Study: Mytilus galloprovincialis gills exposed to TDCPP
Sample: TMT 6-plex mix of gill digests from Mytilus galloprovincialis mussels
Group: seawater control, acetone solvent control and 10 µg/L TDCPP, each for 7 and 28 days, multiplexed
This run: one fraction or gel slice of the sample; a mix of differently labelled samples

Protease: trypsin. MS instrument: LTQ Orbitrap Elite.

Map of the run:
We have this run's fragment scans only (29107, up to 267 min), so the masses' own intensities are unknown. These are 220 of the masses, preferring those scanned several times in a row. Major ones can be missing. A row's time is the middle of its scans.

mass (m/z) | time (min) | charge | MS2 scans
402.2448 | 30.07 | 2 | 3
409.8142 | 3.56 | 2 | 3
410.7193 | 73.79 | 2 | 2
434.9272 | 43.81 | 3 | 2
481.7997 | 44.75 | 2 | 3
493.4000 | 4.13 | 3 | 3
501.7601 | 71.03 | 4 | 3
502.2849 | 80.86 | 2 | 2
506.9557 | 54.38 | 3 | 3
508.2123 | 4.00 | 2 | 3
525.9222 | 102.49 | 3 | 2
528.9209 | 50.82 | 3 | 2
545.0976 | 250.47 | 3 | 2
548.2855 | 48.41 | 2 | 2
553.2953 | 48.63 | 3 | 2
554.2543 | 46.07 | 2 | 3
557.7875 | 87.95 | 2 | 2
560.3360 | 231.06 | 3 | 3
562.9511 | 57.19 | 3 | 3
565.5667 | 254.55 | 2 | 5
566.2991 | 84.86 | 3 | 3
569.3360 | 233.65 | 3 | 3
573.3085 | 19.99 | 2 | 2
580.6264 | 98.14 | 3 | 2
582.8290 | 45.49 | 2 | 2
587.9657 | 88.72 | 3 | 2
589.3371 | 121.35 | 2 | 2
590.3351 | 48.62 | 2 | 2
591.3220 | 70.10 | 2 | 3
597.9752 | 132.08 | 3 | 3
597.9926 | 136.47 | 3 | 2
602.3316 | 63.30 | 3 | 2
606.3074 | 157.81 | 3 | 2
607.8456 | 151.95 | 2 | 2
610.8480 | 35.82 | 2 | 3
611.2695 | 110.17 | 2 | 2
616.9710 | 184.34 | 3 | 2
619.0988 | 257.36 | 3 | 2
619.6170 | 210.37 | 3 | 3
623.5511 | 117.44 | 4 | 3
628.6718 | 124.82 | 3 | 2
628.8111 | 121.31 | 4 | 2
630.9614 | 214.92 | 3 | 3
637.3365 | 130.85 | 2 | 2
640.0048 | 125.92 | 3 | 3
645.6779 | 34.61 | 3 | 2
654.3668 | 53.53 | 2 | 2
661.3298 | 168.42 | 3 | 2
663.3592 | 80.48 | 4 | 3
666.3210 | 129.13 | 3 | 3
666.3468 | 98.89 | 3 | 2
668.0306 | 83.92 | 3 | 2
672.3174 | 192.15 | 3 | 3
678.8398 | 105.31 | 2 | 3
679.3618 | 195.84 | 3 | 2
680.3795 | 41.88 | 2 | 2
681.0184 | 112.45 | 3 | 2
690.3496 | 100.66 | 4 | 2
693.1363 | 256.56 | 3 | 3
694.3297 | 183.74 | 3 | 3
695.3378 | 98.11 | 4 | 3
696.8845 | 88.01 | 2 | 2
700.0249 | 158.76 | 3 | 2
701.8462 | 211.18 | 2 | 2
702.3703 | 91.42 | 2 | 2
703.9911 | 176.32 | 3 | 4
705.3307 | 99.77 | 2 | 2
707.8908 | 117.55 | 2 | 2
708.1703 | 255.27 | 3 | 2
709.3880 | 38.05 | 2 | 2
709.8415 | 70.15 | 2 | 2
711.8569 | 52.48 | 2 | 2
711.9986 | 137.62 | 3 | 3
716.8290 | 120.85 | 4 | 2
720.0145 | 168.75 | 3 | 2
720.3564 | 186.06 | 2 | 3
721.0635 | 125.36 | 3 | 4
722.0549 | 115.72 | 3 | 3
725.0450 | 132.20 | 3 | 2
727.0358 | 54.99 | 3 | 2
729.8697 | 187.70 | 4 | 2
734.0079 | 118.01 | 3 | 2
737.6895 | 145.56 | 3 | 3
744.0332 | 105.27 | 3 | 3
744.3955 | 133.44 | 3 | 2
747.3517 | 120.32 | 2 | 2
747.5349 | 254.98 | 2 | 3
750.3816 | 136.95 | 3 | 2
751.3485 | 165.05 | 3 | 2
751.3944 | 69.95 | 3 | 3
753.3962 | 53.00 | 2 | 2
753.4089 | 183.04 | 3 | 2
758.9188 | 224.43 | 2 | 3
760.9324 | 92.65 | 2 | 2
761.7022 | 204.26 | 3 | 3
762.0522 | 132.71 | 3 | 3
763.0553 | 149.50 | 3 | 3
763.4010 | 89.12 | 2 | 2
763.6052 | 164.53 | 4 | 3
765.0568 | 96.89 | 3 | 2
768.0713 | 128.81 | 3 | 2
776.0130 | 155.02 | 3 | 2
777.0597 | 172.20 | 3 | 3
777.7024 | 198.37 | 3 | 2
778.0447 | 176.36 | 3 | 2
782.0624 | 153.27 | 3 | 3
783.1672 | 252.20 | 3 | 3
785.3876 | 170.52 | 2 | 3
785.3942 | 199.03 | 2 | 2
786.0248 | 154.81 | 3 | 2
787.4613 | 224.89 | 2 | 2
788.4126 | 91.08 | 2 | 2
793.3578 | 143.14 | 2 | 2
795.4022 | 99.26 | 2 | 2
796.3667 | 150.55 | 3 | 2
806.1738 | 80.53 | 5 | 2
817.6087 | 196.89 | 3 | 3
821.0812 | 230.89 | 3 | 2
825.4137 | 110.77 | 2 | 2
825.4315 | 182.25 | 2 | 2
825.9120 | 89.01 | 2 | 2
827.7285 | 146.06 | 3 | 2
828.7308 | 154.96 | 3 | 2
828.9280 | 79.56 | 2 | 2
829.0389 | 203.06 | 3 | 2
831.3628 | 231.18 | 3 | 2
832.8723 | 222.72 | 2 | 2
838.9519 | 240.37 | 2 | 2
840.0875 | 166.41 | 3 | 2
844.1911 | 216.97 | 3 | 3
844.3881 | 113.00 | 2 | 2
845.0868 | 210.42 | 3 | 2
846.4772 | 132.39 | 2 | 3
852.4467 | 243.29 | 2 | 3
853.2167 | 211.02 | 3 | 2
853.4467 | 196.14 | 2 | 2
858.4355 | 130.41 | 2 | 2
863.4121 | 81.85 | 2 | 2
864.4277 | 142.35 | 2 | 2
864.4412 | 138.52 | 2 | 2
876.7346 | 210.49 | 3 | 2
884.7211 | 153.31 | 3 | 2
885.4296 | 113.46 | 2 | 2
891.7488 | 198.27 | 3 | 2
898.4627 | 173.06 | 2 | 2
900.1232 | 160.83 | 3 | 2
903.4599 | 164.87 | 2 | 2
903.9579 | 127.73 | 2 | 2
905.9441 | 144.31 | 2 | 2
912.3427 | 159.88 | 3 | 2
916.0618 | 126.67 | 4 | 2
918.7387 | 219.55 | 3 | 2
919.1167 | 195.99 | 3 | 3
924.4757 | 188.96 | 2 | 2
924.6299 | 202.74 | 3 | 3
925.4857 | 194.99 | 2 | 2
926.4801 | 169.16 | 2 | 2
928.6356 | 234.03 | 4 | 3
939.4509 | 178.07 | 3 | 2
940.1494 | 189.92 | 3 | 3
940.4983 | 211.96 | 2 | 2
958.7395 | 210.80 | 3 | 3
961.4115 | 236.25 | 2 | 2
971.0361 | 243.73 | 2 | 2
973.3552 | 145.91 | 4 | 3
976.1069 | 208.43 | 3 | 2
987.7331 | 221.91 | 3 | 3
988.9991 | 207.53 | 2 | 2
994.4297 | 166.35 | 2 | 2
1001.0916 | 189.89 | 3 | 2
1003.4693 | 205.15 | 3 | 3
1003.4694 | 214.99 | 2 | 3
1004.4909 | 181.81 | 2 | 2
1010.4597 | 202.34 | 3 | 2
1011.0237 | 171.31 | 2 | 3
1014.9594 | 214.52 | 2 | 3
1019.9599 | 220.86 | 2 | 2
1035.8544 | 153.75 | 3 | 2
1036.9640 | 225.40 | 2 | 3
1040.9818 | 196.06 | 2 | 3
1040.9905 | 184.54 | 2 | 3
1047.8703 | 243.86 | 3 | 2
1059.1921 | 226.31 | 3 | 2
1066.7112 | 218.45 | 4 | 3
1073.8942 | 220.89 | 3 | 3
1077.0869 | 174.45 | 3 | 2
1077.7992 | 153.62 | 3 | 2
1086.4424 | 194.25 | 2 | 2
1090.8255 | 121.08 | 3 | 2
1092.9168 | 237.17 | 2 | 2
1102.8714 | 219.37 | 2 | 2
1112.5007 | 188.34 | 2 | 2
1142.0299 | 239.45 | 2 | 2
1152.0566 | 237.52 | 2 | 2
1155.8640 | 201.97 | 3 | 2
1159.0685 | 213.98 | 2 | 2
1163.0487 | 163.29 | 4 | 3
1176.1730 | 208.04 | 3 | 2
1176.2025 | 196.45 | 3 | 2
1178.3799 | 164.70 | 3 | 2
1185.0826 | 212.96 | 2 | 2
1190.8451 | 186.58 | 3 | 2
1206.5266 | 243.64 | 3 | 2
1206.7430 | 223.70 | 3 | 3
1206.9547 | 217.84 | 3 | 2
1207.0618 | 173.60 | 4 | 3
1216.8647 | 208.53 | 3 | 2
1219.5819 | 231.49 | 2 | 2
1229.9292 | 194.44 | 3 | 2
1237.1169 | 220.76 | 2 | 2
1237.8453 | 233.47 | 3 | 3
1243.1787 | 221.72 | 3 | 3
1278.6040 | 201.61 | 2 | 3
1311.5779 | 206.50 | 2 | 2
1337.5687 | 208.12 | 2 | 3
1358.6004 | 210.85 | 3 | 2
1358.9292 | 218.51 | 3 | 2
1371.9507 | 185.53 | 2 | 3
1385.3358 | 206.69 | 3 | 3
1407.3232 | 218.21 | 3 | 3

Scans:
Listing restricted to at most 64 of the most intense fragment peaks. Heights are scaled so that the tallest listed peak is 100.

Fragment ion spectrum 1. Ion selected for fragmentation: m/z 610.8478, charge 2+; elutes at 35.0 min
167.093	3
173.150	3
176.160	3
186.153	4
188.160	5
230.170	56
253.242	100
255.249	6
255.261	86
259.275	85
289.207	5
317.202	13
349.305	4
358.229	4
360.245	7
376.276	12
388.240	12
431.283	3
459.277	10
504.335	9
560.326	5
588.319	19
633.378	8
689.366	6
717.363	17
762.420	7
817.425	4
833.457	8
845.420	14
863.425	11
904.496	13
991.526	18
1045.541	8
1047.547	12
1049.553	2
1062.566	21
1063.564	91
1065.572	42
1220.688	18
Candidate: (tmt)-SAAEEQK(tmt) (secure)
Protein: Microtubule-associated protein Jupiter (MGAL_10B036561, A0A8B6CE16)
Fragment assignments: {"y1": 376.276, "y2": 504.335, "y3": 633.378, "y4": 762.420, "y5": 833.457, "y6": 904.496, "b1": 317.202, "b2": 388.240, "b3": 459.277, "b4": 588.319, "b5": 717.363, "b6": 845.420, "a1": 289.207, "a2": 360.245, "a3": 431.283, "a4": 560.326, "a5": 689.366, "a6": 817.425, "p": 1220.688, "cleaved tag": 230.170}

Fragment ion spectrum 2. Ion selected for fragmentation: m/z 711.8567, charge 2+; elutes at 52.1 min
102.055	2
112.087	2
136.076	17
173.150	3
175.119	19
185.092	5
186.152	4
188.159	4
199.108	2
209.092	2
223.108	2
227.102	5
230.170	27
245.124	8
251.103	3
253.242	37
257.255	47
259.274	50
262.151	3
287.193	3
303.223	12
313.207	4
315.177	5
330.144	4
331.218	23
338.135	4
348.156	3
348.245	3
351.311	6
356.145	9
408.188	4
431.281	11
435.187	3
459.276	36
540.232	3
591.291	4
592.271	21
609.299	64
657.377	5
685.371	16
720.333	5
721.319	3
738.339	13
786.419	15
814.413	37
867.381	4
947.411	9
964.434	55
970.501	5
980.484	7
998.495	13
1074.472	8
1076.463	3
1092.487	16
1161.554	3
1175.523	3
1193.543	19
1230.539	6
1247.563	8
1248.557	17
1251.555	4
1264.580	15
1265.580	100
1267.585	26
Candidate: (tmt)-TQPEEPSYSR (secure)
Protein: Epidermal growth factor receptor kinase substrate 8 (MGAL_10B049922, A0A8B6GM34)
Fragment assignments: {"y1": 175.119, "y2": 262.151, "y5": 609.299, "y6": 738.339, "y7": 867.381, "y8": 964.434, "y9": 1092.487, "b1": 331.218, "b2": 459.276, "b4": 685.371, "b5": 814.413, "b7": 998.495, "b8": 1161.554, "y2-NH3": 245.124, "y3-NH3": 408.188, "y5-H2O": 591.291, "y5-NH3": 592.271, "y6-H2O": 720.333, "y6-NH3": 721.319, "y8-NH3": 947.411, "y9-H2O": 1074.472, "b7-H2O": 980.484, "a1": 303.223, "a2": 431.281, "a4": 657.377, "a5": 786.419, "a7": 970.501, "internal PS": 185.092, "internal PE-CO": 199.108, "internal PE-H2O": 209.092, "internal SY-CO": 223.108, "internal PE": 227.102, "internal SY": 251.103, "internal PSY-H2O": 330.144, "internal SYS": 338.135, "internal PSY": 348.156, "internal PEE": 356.145, "internal PSYS": 435.187, "internal PEEPS": 540.232, "imm(E)": 102.055, "imm(R-NH3)": 112.087, "imm(Y)": 136.076, "cleaved tag": 230.170}

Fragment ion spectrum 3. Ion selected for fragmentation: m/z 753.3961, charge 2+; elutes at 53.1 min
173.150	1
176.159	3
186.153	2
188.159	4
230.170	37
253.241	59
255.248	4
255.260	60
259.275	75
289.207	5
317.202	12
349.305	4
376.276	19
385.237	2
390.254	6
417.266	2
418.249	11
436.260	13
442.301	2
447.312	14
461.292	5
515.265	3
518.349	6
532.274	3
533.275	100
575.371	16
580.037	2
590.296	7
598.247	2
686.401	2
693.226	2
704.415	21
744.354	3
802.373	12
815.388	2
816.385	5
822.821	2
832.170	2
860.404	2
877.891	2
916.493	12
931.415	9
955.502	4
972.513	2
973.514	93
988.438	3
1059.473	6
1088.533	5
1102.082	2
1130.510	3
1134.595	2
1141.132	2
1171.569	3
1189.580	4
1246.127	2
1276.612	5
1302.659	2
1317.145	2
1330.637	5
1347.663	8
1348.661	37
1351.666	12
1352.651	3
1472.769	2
Candidate: (tmt)-STN(deam)GPDEGAAK(tmt) (secure)
Protein: Chromobox protein 1 (MGAL_10B053858, A0A8B6FQN7)
Fragment assignments: {"y1": 376.276, "y2": 447.312, "y3": 518.349, "y4": 575.371, "y5": 704.415, "y7": 916.493, "y8": 973.514, "y9": 1088.533, "y10": 1189.580, "b1": 317.202, "b2": 418.249, "b3": 533.275, "b4": 590.296, "b6": 802.373, "b7": 931.415, "b8": 988.438, "b9": 1059.473, "b10": 1130.510, "y5-H2O": 686.401, "y8-H2O": 955.502, "y10-H2O": 1171.569, "b3-H2O": 515.265, "a1": 289.207, "a2": 390.254, "cleaved tag": 230.170}

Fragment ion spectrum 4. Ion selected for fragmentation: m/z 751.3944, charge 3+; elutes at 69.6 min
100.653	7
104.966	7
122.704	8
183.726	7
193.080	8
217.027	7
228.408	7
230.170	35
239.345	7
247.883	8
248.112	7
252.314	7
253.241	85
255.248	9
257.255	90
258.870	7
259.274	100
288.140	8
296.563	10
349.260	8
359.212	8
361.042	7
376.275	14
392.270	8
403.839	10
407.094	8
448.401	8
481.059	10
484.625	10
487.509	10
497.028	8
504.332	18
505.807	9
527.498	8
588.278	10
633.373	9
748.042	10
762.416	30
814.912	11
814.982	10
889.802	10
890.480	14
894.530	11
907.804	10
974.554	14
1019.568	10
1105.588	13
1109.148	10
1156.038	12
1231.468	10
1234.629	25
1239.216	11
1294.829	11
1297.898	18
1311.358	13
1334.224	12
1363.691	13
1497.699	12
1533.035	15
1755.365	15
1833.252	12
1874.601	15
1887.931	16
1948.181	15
Candidate: (tmt)-EK(tmt)EEMEQQEEQK(tmt) (secure)
Protein: Eukaryotic translation initiation factor 3 subunit A (MGAL_10B047468, A0A8B6EYI6)
Fragment assignments: {"y1": 376.275, "y2": 504.332, "y3": 633.373, "y4": 762.416, "y5": 890.480, "b1": 359.212, "b4": 974.554, "b5": 1105.588, "b6": 1234.629, "cleaved tag": 230.170}

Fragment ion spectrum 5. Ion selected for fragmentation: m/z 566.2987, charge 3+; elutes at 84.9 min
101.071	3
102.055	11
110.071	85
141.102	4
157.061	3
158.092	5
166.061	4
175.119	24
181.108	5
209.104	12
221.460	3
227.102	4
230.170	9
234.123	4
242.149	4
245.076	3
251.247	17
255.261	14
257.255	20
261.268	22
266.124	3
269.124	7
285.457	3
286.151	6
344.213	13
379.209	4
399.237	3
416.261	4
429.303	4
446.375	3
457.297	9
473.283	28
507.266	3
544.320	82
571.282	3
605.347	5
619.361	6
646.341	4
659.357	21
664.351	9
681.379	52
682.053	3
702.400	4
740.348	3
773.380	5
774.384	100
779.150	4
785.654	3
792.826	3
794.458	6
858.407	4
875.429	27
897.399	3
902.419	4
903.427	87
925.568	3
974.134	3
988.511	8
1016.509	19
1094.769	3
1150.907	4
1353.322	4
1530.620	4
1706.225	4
Candidate: (tmt)-NLSDDEIHAGLQR (secure)
Protein: non-specific serine/threonine protein kinase (MGAL_10B094102, A0A8B6HFZ0)
Fragment assignments: {"y1": 175.119, "y3": 416.261, "y4": 473.283, "y6": 681.379, "y7": 794.458, "b1": 344.213, "b2": 457.297, "b4": 659.357, "b5": 774.384, "b6": 903.427, "b7": 1016.509, "y1-NH3": 158.092, "y2-NH3": 286.151, "y3-NH3": 399.237, "y6-NH3": 664.351, "a2": 429.303, "a6": 875.429, "a7": 988.511, "internal HA-CO": 181.108, "internal HA": 209.104, "internal LQ": 242.149, "internal DE": 245.076, "internal HAG": 266.124, "internal IHAG": 379.209, "imm(Q)": 101.071, "imm(E)": 102.055, "imm(H)": 110.071, "cleaved tag": 230.170}

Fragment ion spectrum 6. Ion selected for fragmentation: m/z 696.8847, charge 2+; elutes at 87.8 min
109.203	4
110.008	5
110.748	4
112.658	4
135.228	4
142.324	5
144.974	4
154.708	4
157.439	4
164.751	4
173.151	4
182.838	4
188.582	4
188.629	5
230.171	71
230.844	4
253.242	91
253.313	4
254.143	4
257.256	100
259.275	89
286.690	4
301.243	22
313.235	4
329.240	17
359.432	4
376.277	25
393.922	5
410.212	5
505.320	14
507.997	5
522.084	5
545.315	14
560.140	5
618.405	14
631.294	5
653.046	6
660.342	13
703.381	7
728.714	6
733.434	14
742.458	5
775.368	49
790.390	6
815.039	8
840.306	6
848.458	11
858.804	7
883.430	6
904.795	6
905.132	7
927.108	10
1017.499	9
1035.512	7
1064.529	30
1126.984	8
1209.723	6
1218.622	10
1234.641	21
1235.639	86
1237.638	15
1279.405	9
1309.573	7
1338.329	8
Candidate: (tmt)-VTDDDIEK(tmt) (secure)
Protein: Charged multivesicular body protein 2B (MGAL_10B049347, A0A8B6FD85)
Fragment assignments: {"y1": 376.277, "y2": 505.320, "y3": 618.405, "y4": 733.434, "y5": 848.458, "y7": 1064.529, "b1": 329.240, "b3": 545.315, "b4": 660.342, "b5": 775.368, "b7": 1017.499, "a1": 301.243, "cleaved tag": 230.171}

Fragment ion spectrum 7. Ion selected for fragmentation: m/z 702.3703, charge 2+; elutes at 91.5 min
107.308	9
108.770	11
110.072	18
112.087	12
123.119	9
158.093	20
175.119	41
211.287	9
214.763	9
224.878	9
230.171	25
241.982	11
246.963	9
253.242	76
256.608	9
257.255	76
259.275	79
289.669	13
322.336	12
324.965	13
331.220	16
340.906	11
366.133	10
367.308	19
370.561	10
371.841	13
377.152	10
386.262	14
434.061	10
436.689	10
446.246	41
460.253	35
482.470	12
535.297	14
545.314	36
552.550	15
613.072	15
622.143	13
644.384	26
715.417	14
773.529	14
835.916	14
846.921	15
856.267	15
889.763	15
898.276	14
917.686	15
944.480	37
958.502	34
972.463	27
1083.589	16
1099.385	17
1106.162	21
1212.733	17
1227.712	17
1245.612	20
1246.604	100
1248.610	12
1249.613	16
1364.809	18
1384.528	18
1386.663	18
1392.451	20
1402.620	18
Candidate: (tmt)-TDVVANDLGDR (secure)
Protein: Heat shock 70 kDa protein 14 (MGAL_10B010577, A0A8B6HDA8)
Fragment assignments: {"y1": 175.119, "y4": 460.253, "y9": 958.502, "b1": 331.220, "b2": 446.246, "b3": 545.314, "b4": 644.384, "b5": 715.417, "y1-NH3": 158.093, "imm(R-NH3)": 112.087, "cleaved tag": 230.171}

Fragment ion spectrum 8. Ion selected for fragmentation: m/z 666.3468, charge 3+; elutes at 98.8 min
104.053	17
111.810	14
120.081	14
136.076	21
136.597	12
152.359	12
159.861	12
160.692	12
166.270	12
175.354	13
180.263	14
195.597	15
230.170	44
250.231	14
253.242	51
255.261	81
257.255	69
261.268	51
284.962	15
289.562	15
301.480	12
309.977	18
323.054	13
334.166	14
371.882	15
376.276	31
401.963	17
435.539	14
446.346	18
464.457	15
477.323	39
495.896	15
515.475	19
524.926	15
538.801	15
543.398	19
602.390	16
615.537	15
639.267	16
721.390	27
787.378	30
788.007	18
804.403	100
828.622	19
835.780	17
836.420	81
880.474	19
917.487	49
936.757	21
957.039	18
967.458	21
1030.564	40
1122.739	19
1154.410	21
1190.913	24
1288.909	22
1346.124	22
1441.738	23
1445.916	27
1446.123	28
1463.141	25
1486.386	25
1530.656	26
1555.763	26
Candidate: (tmt)-RSDTDILMDDETK(tmt) (secure)
Protein: Solute carrier family 66 member 2 (MGAL_10B059205, A0A8B6E042)
Fragment assignments: {"y1": 376.276, "y2": 477.323, "y4": 721.390, "y5": 836.420, "y6": 967.458, "b5": 804.403, "b6": 917.487, "b7": 1030.564, "b5-NH3": 787.378, "imm(M)": 104.053, "cleaved tag": 230.170}

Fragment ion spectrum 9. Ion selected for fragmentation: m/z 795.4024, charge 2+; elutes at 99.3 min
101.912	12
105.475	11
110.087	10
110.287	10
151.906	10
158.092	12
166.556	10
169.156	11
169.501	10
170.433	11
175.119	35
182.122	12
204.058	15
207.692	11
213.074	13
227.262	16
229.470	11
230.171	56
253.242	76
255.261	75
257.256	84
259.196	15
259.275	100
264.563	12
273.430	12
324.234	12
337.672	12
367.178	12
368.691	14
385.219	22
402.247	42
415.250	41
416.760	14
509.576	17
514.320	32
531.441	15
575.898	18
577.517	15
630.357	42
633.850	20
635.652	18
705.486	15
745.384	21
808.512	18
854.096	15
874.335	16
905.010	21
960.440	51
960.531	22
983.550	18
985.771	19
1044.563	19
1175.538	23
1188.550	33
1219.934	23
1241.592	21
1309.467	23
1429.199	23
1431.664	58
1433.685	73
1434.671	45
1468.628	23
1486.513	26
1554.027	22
Candidate: (tmt)-GQVSEDDLDNLR (secure)
Protein: DNA-repair protein XRCC4 (MGAL_10B091545, A0A8B6EY82)
Fragment assignments: {"y1": 175.119, "y3": 402.247, "y5": 630.357, "y6": 745.384, "y10": 1175.538, "b2": 415.250, "b3": 514.320, "b7": 960.440, "b9": 1188.550, "y1-NH3": 158.092, "y3-NH3": 385.219, "a1": 259.196, "cleaved tag": 230.171}

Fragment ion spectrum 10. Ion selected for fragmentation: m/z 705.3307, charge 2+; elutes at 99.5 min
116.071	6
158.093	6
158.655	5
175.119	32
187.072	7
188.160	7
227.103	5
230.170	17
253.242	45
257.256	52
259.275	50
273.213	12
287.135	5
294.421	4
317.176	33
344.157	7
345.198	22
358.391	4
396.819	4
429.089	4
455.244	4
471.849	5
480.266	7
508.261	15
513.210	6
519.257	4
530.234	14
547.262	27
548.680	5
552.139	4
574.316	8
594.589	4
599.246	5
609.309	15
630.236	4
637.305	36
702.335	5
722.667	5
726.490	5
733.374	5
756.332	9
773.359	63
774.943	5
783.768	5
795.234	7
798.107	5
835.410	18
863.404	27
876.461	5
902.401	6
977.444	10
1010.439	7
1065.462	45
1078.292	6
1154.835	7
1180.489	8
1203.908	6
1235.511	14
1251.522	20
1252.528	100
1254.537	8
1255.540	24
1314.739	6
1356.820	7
Candidate: (tmt)-DYEPEWGER (secure)
Protein: Uncharacterized protein (MGAL_10B005902, A0A8B6GYD3)
Fragment assignments: {"y1": 175.119, "y4": 547.262, "y6": 773.359, "y7": 902.401, "y8": 1065.462, "b1": 345.198, "b2": 508.261, "b3": 637.305, "b5": 863.404, "y1-NH3": 158.093, "y2-NH3": 287.135, "y3-NH3": 344.157, "y4-NH3": 530.234, "y6-NH3": 756.332, "a2": 480.266, "a3": 609.309, "a5": 835.410, "internal PEWGE": 599.246, "cleaved tag": 230.170}

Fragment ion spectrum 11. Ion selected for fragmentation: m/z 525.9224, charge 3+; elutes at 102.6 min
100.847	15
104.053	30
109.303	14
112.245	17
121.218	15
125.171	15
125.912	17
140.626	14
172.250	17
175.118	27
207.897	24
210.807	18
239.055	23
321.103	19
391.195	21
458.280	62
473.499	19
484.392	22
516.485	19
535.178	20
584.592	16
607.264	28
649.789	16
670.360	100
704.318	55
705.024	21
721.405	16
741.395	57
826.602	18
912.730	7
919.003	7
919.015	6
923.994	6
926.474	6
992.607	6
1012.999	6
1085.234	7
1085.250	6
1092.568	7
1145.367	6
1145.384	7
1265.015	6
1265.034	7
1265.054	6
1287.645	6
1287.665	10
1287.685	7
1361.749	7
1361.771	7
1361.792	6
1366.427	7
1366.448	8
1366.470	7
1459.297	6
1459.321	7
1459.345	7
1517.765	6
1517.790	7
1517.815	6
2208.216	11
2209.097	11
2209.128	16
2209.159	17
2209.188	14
Candidate: (tmt)-DLPDAMPTDSER (secure)
Protein: EF-hand domain-containing protein (MGAL_10B074860, A0A8B6GHU1)
Fragment assignments: {"y1": 175.118, "y3": 391.195, "y5": 607.264, "y6": 704.318, "b2": 458.280, "b4": 670.360, "b5": 741.395, "imm(M)": 104.053}

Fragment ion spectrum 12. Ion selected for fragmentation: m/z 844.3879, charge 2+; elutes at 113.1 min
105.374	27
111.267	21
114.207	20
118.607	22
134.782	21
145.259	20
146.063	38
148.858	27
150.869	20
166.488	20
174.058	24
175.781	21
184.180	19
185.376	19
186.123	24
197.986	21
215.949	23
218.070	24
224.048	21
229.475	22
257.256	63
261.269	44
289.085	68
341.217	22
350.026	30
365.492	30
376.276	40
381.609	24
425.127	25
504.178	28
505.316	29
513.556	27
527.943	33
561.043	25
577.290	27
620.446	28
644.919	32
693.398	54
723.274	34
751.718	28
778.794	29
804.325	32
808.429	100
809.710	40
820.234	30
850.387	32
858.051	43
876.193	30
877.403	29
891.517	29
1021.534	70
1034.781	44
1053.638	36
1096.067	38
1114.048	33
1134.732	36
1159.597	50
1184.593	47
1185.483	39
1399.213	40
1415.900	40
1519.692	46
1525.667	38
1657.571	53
Candidate: (ac)-MDSQYNVDSTEK(tmt) (secure)
Protein: MARVEL domain-containing protein (MGAL_10B032406, A0A8B6BF41)
Fragment assignments: {"y1": 376.276, "y2": 505.316, "y4": 693.398, "y5": 808.429, "y7": 1021.534, "y8": 1184.593, "b1": 174.058, "b2": 289.085, "b4": 504.178, "a1": 146.063}

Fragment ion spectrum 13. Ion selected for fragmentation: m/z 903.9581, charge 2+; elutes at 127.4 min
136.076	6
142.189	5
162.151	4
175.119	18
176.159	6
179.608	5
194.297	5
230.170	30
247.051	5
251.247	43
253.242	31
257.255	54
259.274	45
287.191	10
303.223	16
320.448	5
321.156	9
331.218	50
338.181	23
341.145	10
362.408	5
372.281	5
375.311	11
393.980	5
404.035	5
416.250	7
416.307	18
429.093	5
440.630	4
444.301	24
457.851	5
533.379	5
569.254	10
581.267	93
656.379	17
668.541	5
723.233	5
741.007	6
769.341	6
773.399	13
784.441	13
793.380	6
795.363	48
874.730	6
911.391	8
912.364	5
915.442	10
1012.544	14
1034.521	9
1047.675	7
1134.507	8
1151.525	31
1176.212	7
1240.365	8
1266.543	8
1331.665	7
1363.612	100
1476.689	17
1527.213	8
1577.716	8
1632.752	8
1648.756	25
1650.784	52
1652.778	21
Candidate: (tmt)-TLPDQLDVDGGEYR (secure)
Protein: Collagen, type VI, alpha (MGAL_10B022863, A0A8B6H779)
Fragment assignments: {"y1": 175.119, "y2": 338.181, "y5": 581.267, "y7": 795.363, "y10": 1151.525, "y11": 1266.543, "y12": 1363.612, "y13": 1476.689, "b1": 331.218, "b2": 444.301, "b4": 656.379, "b5": 784.441, "b7": 1012.544, "y2-NH3": 321.156, "y10-NH3": 1134.507, "a1": 303.223, "a2": 416.307, "internal PDQ": 341.145, "internal PDQLD": 569.254, "imm(Y)": 136.076, "cleaved tag": 230.170}

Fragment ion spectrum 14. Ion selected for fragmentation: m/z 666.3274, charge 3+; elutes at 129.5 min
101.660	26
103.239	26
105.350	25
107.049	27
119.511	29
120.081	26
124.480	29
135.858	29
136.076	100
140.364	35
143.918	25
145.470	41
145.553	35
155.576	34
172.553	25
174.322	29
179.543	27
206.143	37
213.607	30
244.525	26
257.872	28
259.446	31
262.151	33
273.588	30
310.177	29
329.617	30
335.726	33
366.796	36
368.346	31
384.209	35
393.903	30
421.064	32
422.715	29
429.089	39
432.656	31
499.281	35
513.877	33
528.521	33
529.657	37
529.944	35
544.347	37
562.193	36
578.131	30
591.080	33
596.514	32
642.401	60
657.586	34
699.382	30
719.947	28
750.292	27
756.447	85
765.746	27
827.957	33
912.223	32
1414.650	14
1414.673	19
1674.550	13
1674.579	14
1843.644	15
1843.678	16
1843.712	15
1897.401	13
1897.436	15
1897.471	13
Candidate: (tmt)-ILGENYSLQDEEDSR (probable)
Protein: 116 kDa U5 small nuclear ribonucleoprotein component (MGAL_10B004297, A0A8B6CI49)
Fragment assignments: {"y2": 262.151, "y6": 750.292, "b4": 642.401, "b5": 756.447, "imm(Y)": 136.076}

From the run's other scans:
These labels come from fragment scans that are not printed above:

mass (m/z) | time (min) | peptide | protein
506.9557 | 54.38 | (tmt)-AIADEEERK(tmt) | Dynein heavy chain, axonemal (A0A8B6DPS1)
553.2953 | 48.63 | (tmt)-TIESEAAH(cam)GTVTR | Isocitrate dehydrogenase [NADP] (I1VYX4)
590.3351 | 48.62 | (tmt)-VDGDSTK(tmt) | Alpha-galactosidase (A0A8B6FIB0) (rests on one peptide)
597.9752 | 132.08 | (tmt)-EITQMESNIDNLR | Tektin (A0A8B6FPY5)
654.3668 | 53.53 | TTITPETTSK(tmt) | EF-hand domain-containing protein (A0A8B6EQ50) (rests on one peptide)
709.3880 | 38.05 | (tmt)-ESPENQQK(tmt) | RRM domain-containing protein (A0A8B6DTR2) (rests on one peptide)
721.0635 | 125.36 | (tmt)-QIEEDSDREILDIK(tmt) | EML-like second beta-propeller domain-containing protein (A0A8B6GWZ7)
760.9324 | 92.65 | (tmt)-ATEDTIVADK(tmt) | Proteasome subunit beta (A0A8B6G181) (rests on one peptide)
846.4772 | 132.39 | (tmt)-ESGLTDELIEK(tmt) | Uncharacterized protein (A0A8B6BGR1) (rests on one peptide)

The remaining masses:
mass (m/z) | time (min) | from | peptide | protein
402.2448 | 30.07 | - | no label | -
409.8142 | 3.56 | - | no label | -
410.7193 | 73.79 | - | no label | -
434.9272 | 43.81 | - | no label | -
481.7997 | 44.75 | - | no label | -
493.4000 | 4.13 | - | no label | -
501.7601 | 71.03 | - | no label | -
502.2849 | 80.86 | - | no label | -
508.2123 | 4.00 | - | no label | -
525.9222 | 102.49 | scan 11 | (tmt)-DLPDAMPTDSER | EF-hand domain-containing protein (A0A8B6GHU1)
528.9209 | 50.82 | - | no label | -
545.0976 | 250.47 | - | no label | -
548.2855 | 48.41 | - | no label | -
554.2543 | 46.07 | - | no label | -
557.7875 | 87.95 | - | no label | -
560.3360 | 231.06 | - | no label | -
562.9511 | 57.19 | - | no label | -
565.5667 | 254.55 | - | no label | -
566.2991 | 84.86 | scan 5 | (tmt)-NLSDDEIHAGLQR | non-specific serine/threonine protein kinase (A0A8B6HFZ0)
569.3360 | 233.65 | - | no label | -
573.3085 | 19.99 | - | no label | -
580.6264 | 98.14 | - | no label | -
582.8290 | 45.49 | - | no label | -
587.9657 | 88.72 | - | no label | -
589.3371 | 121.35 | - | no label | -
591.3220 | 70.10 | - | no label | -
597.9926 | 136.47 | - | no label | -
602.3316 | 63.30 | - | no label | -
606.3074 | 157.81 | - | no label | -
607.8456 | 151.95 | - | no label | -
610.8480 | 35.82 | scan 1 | (tmt)-SAAEEQK(tmt) | Microtubule-associated protein Jupiter (A0A8B6CE16)
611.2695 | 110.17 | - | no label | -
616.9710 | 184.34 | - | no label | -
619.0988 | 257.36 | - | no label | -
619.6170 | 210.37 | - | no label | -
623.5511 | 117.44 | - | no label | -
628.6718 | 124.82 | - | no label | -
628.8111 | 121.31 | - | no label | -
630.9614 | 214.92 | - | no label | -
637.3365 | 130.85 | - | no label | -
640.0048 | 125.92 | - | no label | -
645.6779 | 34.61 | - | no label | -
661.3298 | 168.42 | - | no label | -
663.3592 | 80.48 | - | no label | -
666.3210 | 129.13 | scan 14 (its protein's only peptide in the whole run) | (tmt)-ILGENYSLQDEEDSR | 116 kDa U5 small nuclear ribonucleoprotein component (A0A8B6CI49) (rests on one peptide)
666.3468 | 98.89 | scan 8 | (tmt)-RSDTDILMDDETK(tmt) | Solute carrier family 66 member 2 (A0A8B6E042)
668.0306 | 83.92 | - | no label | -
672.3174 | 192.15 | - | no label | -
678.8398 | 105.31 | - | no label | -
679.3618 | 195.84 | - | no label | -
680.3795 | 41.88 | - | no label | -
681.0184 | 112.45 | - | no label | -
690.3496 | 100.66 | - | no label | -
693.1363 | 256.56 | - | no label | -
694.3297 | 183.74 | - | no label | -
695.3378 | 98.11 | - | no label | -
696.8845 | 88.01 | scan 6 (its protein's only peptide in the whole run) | (tmt)-VTDDDIEK(tmt) | Charged multivesicular body protein 2B (A0A8B6FD85) (rests on one peptide)
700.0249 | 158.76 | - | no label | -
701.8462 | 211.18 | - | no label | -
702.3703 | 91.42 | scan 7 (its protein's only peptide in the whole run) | (tmt)-TDVVANDLGDR | Heat shock 70 kDa protein 14 (A0A8B6HDA8) (rests on one peptide)
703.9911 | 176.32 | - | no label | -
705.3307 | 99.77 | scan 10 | (tmt)-DYEPEWGER | Uncharacterized protein (A0A8B6GYD3)
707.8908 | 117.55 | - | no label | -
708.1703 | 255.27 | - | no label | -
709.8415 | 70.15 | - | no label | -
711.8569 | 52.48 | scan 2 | (tmt)-TQPEEPSYSR | Epidermal growth factor receptor kinase substrate 8 (A0A8B6GM34)
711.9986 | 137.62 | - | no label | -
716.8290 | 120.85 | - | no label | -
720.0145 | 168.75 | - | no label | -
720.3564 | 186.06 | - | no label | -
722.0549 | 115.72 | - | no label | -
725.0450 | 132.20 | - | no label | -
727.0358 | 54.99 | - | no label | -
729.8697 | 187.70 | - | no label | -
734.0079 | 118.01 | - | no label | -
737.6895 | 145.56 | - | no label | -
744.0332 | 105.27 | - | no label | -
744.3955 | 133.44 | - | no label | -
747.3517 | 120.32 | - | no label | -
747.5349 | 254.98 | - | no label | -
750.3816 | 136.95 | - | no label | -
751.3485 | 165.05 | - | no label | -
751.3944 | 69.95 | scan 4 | (tmt)-EK(tmt)EEMEQQEEQK(tmt) | Eukaryotic translation initiation factor 3 subunit A (A0A8B6EYI6)
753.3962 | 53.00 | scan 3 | (tmt)-STN(deam)GPDEGAAK(tmt) | Chromobox protein 1 (A0A8B6FQN7)
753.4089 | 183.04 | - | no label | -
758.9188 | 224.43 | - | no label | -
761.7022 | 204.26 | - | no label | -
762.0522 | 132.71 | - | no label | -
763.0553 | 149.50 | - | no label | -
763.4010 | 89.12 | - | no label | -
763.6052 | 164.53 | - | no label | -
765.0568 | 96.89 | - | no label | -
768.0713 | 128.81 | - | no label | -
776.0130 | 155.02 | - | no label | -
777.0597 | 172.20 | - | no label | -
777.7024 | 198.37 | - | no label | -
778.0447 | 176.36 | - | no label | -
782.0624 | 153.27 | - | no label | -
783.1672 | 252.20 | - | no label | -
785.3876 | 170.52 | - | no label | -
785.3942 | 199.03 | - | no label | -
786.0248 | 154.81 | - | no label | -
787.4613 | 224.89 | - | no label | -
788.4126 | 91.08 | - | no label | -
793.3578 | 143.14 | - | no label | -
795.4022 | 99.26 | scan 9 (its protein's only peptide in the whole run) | (tmt)-GQVSEDDLDNLR | DNA-repair protein XRCC4 (A0A8B6EY82) (rests on one peptide)
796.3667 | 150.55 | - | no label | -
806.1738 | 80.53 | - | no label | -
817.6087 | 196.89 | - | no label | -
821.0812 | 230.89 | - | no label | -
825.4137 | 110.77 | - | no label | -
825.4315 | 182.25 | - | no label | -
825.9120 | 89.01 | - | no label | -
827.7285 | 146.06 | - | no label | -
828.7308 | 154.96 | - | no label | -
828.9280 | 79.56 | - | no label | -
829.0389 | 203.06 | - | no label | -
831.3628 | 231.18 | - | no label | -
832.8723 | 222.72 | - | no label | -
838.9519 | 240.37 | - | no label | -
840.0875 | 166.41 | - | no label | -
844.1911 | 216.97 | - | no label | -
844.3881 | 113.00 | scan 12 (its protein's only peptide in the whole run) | (ac)-MDSQYNVDSTEK(tmt) | MARVEL domain-containing protein (A0A8B6BF41) (rests on one peptide)
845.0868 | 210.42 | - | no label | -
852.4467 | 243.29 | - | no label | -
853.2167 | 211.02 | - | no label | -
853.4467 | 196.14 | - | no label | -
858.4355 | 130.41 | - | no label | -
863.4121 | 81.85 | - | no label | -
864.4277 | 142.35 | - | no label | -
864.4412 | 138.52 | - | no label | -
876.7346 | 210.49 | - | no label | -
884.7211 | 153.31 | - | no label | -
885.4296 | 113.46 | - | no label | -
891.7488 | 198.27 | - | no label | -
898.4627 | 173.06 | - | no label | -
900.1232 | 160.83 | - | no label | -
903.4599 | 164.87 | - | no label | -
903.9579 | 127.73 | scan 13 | (tmt)-TLPDQLDVDGGEYR | Collagen, type VI, alpha (A0A8B6H779)
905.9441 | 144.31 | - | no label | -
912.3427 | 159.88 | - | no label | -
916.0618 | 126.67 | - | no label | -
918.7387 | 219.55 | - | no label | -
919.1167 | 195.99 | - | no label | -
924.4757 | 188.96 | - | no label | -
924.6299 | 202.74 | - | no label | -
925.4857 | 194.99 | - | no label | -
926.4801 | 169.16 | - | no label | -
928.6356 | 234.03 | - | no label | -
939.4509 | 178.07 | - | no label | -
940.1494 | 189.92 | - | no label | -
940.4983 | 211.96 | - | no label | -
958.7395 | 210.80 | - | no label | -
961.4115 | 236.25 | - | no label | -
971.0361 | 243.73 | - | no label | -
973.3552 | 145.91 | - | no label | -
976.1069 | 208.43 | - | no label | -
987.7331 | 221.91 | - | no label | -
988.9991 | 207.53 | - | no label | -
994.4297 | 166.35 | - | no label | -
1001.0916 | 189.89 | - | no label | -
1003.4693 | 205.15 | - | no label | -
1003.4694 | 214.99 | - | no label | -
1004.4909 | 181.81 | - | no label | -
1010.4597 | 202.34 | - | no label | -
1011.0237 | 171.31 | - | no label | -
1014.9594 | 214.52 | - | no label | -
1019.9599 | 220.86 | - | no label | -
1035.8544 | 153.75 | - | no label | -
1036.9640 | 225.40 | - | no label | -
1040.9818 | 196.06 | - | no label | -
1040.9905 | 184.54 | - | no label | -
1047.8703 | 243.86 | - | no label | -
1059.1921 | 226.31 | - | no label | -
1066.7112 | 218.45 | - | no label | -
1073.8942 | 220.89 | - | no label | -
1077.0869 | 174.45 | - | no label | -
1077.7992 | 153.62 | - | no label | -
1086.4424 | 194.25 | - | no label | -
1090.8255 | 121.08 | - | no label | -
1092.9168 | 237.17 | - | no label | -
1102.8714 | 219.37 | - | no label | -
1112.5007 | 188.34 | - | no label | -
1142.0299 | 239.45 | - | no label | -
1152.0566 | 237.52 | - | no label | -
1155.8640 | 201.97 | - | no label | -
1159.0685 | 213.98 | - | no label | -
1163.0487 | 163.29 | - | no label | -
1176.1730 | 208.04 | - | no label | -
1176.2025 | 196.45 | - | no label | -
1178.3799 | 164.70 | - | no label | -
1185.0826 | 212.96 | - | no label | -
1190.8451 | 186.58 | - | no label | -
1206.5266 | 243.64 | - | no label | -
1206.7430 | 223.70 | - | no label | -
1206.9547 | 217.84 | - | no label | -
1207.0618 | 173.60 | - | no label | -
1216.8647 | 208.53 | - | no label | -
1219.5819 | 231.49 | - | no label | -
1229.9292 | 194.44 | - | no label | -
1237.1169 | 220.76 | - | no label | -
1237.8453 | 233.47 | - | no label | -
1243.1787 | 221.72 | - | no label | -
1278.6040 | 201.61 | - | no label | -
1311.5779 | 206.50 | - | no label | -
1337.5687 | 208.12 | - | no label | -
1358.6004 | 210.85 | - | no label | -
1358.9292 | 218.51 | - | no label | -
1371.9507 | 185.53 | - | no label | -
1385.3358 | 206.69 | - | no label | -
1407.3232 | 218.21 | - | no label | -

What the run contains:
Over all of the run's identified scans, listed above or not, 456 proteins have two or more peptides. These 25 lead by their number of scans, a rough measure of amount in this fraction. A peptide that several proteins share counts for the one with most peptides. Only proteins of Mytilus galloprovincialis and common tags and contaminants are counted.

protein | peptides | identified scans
Rootletin (MGAL_10B030738, A0A8B6DTX0) | 49 | 64
Uncharacterized protein (MGAL_10B077567, A0A8B6HIV7) | 25 | 49
Myosin heavy chain (MGAL_10B062845, A0A8B6EPW8) | 23 | 31
Myosin heavy chain (MHC, Q9U0S7) | 21 | 25
Spectrin alpha (MGAL_10B045158, A0A8B6D810) | 22 | 24
Actin (MGAL_10B092169A, A0A8B6GYR0) | 10 | 23
Paramyosin (O96064) | 18 | 22
Collagen, type VI, alpha (MGAL_10B022863, A0A8B6H779) | 19 | 21
Major vault protein (MGAL_10B062589, A0A8B6C847) | 15 | 18
Dynein heavy chain, axonemal (MGAL_10B063050, A0A8B6DPS1) | 13 | 14
Heparan sulfate proteoglycan 2 (Perlecan) (MGAL_10B082162, A0A8B6H9R0) | 13 | 14
SCO-spondin (MGAL_10B040589, A0A8B6DPQ0) | 12 | 14
Protein disulfide-isomerase (MGAL_10B011470, A0A8B6EJ02) | 7 | 14
Tropomyosin (P91958) | 11 | 12
Heat shock protein 90 (hsp90-2, C0Z203) | 9 | 12
Actinin alpha (MGAL_10B074205, A0A8B6H3U1) | 8 | 12
Na(+)/H(+) exchange regulatory cofactor NHE-RF1 (MGAL_10B090183, A0A8B6EU84) | 8 | 12
Meiosis-specific nuclear structural protein 1 (MGAL_10B002829, A0A8B6FQY4) | 9 | 10
Uncharacterized protein (MGAL_10B044798, A0A8B6D1E0) | 7 | 10
Tubulin beta chain (MGAL_10B065237, A0A8B6EYF6) | 4 | 10
Dynein heavy chain, axonemal (MGAL_10B085544, A0A8B6FT09) | 9 | 9
Uncharacterized protein (MGAL_10B054671, A0A8B6E647) | 9 | 9
Coiled-coil domain-containing protein 39 (MGAL_10B087466, A0A8B6DXB5) | 8 | 9
Isocitrate dehydrogenase [NADP] (I1VYX4) | 8 | 9
Endonuclease/exonuclease/phosphatase domain-containing protein (MGAL_10B017030, A0A8B6C964) | 7 | 9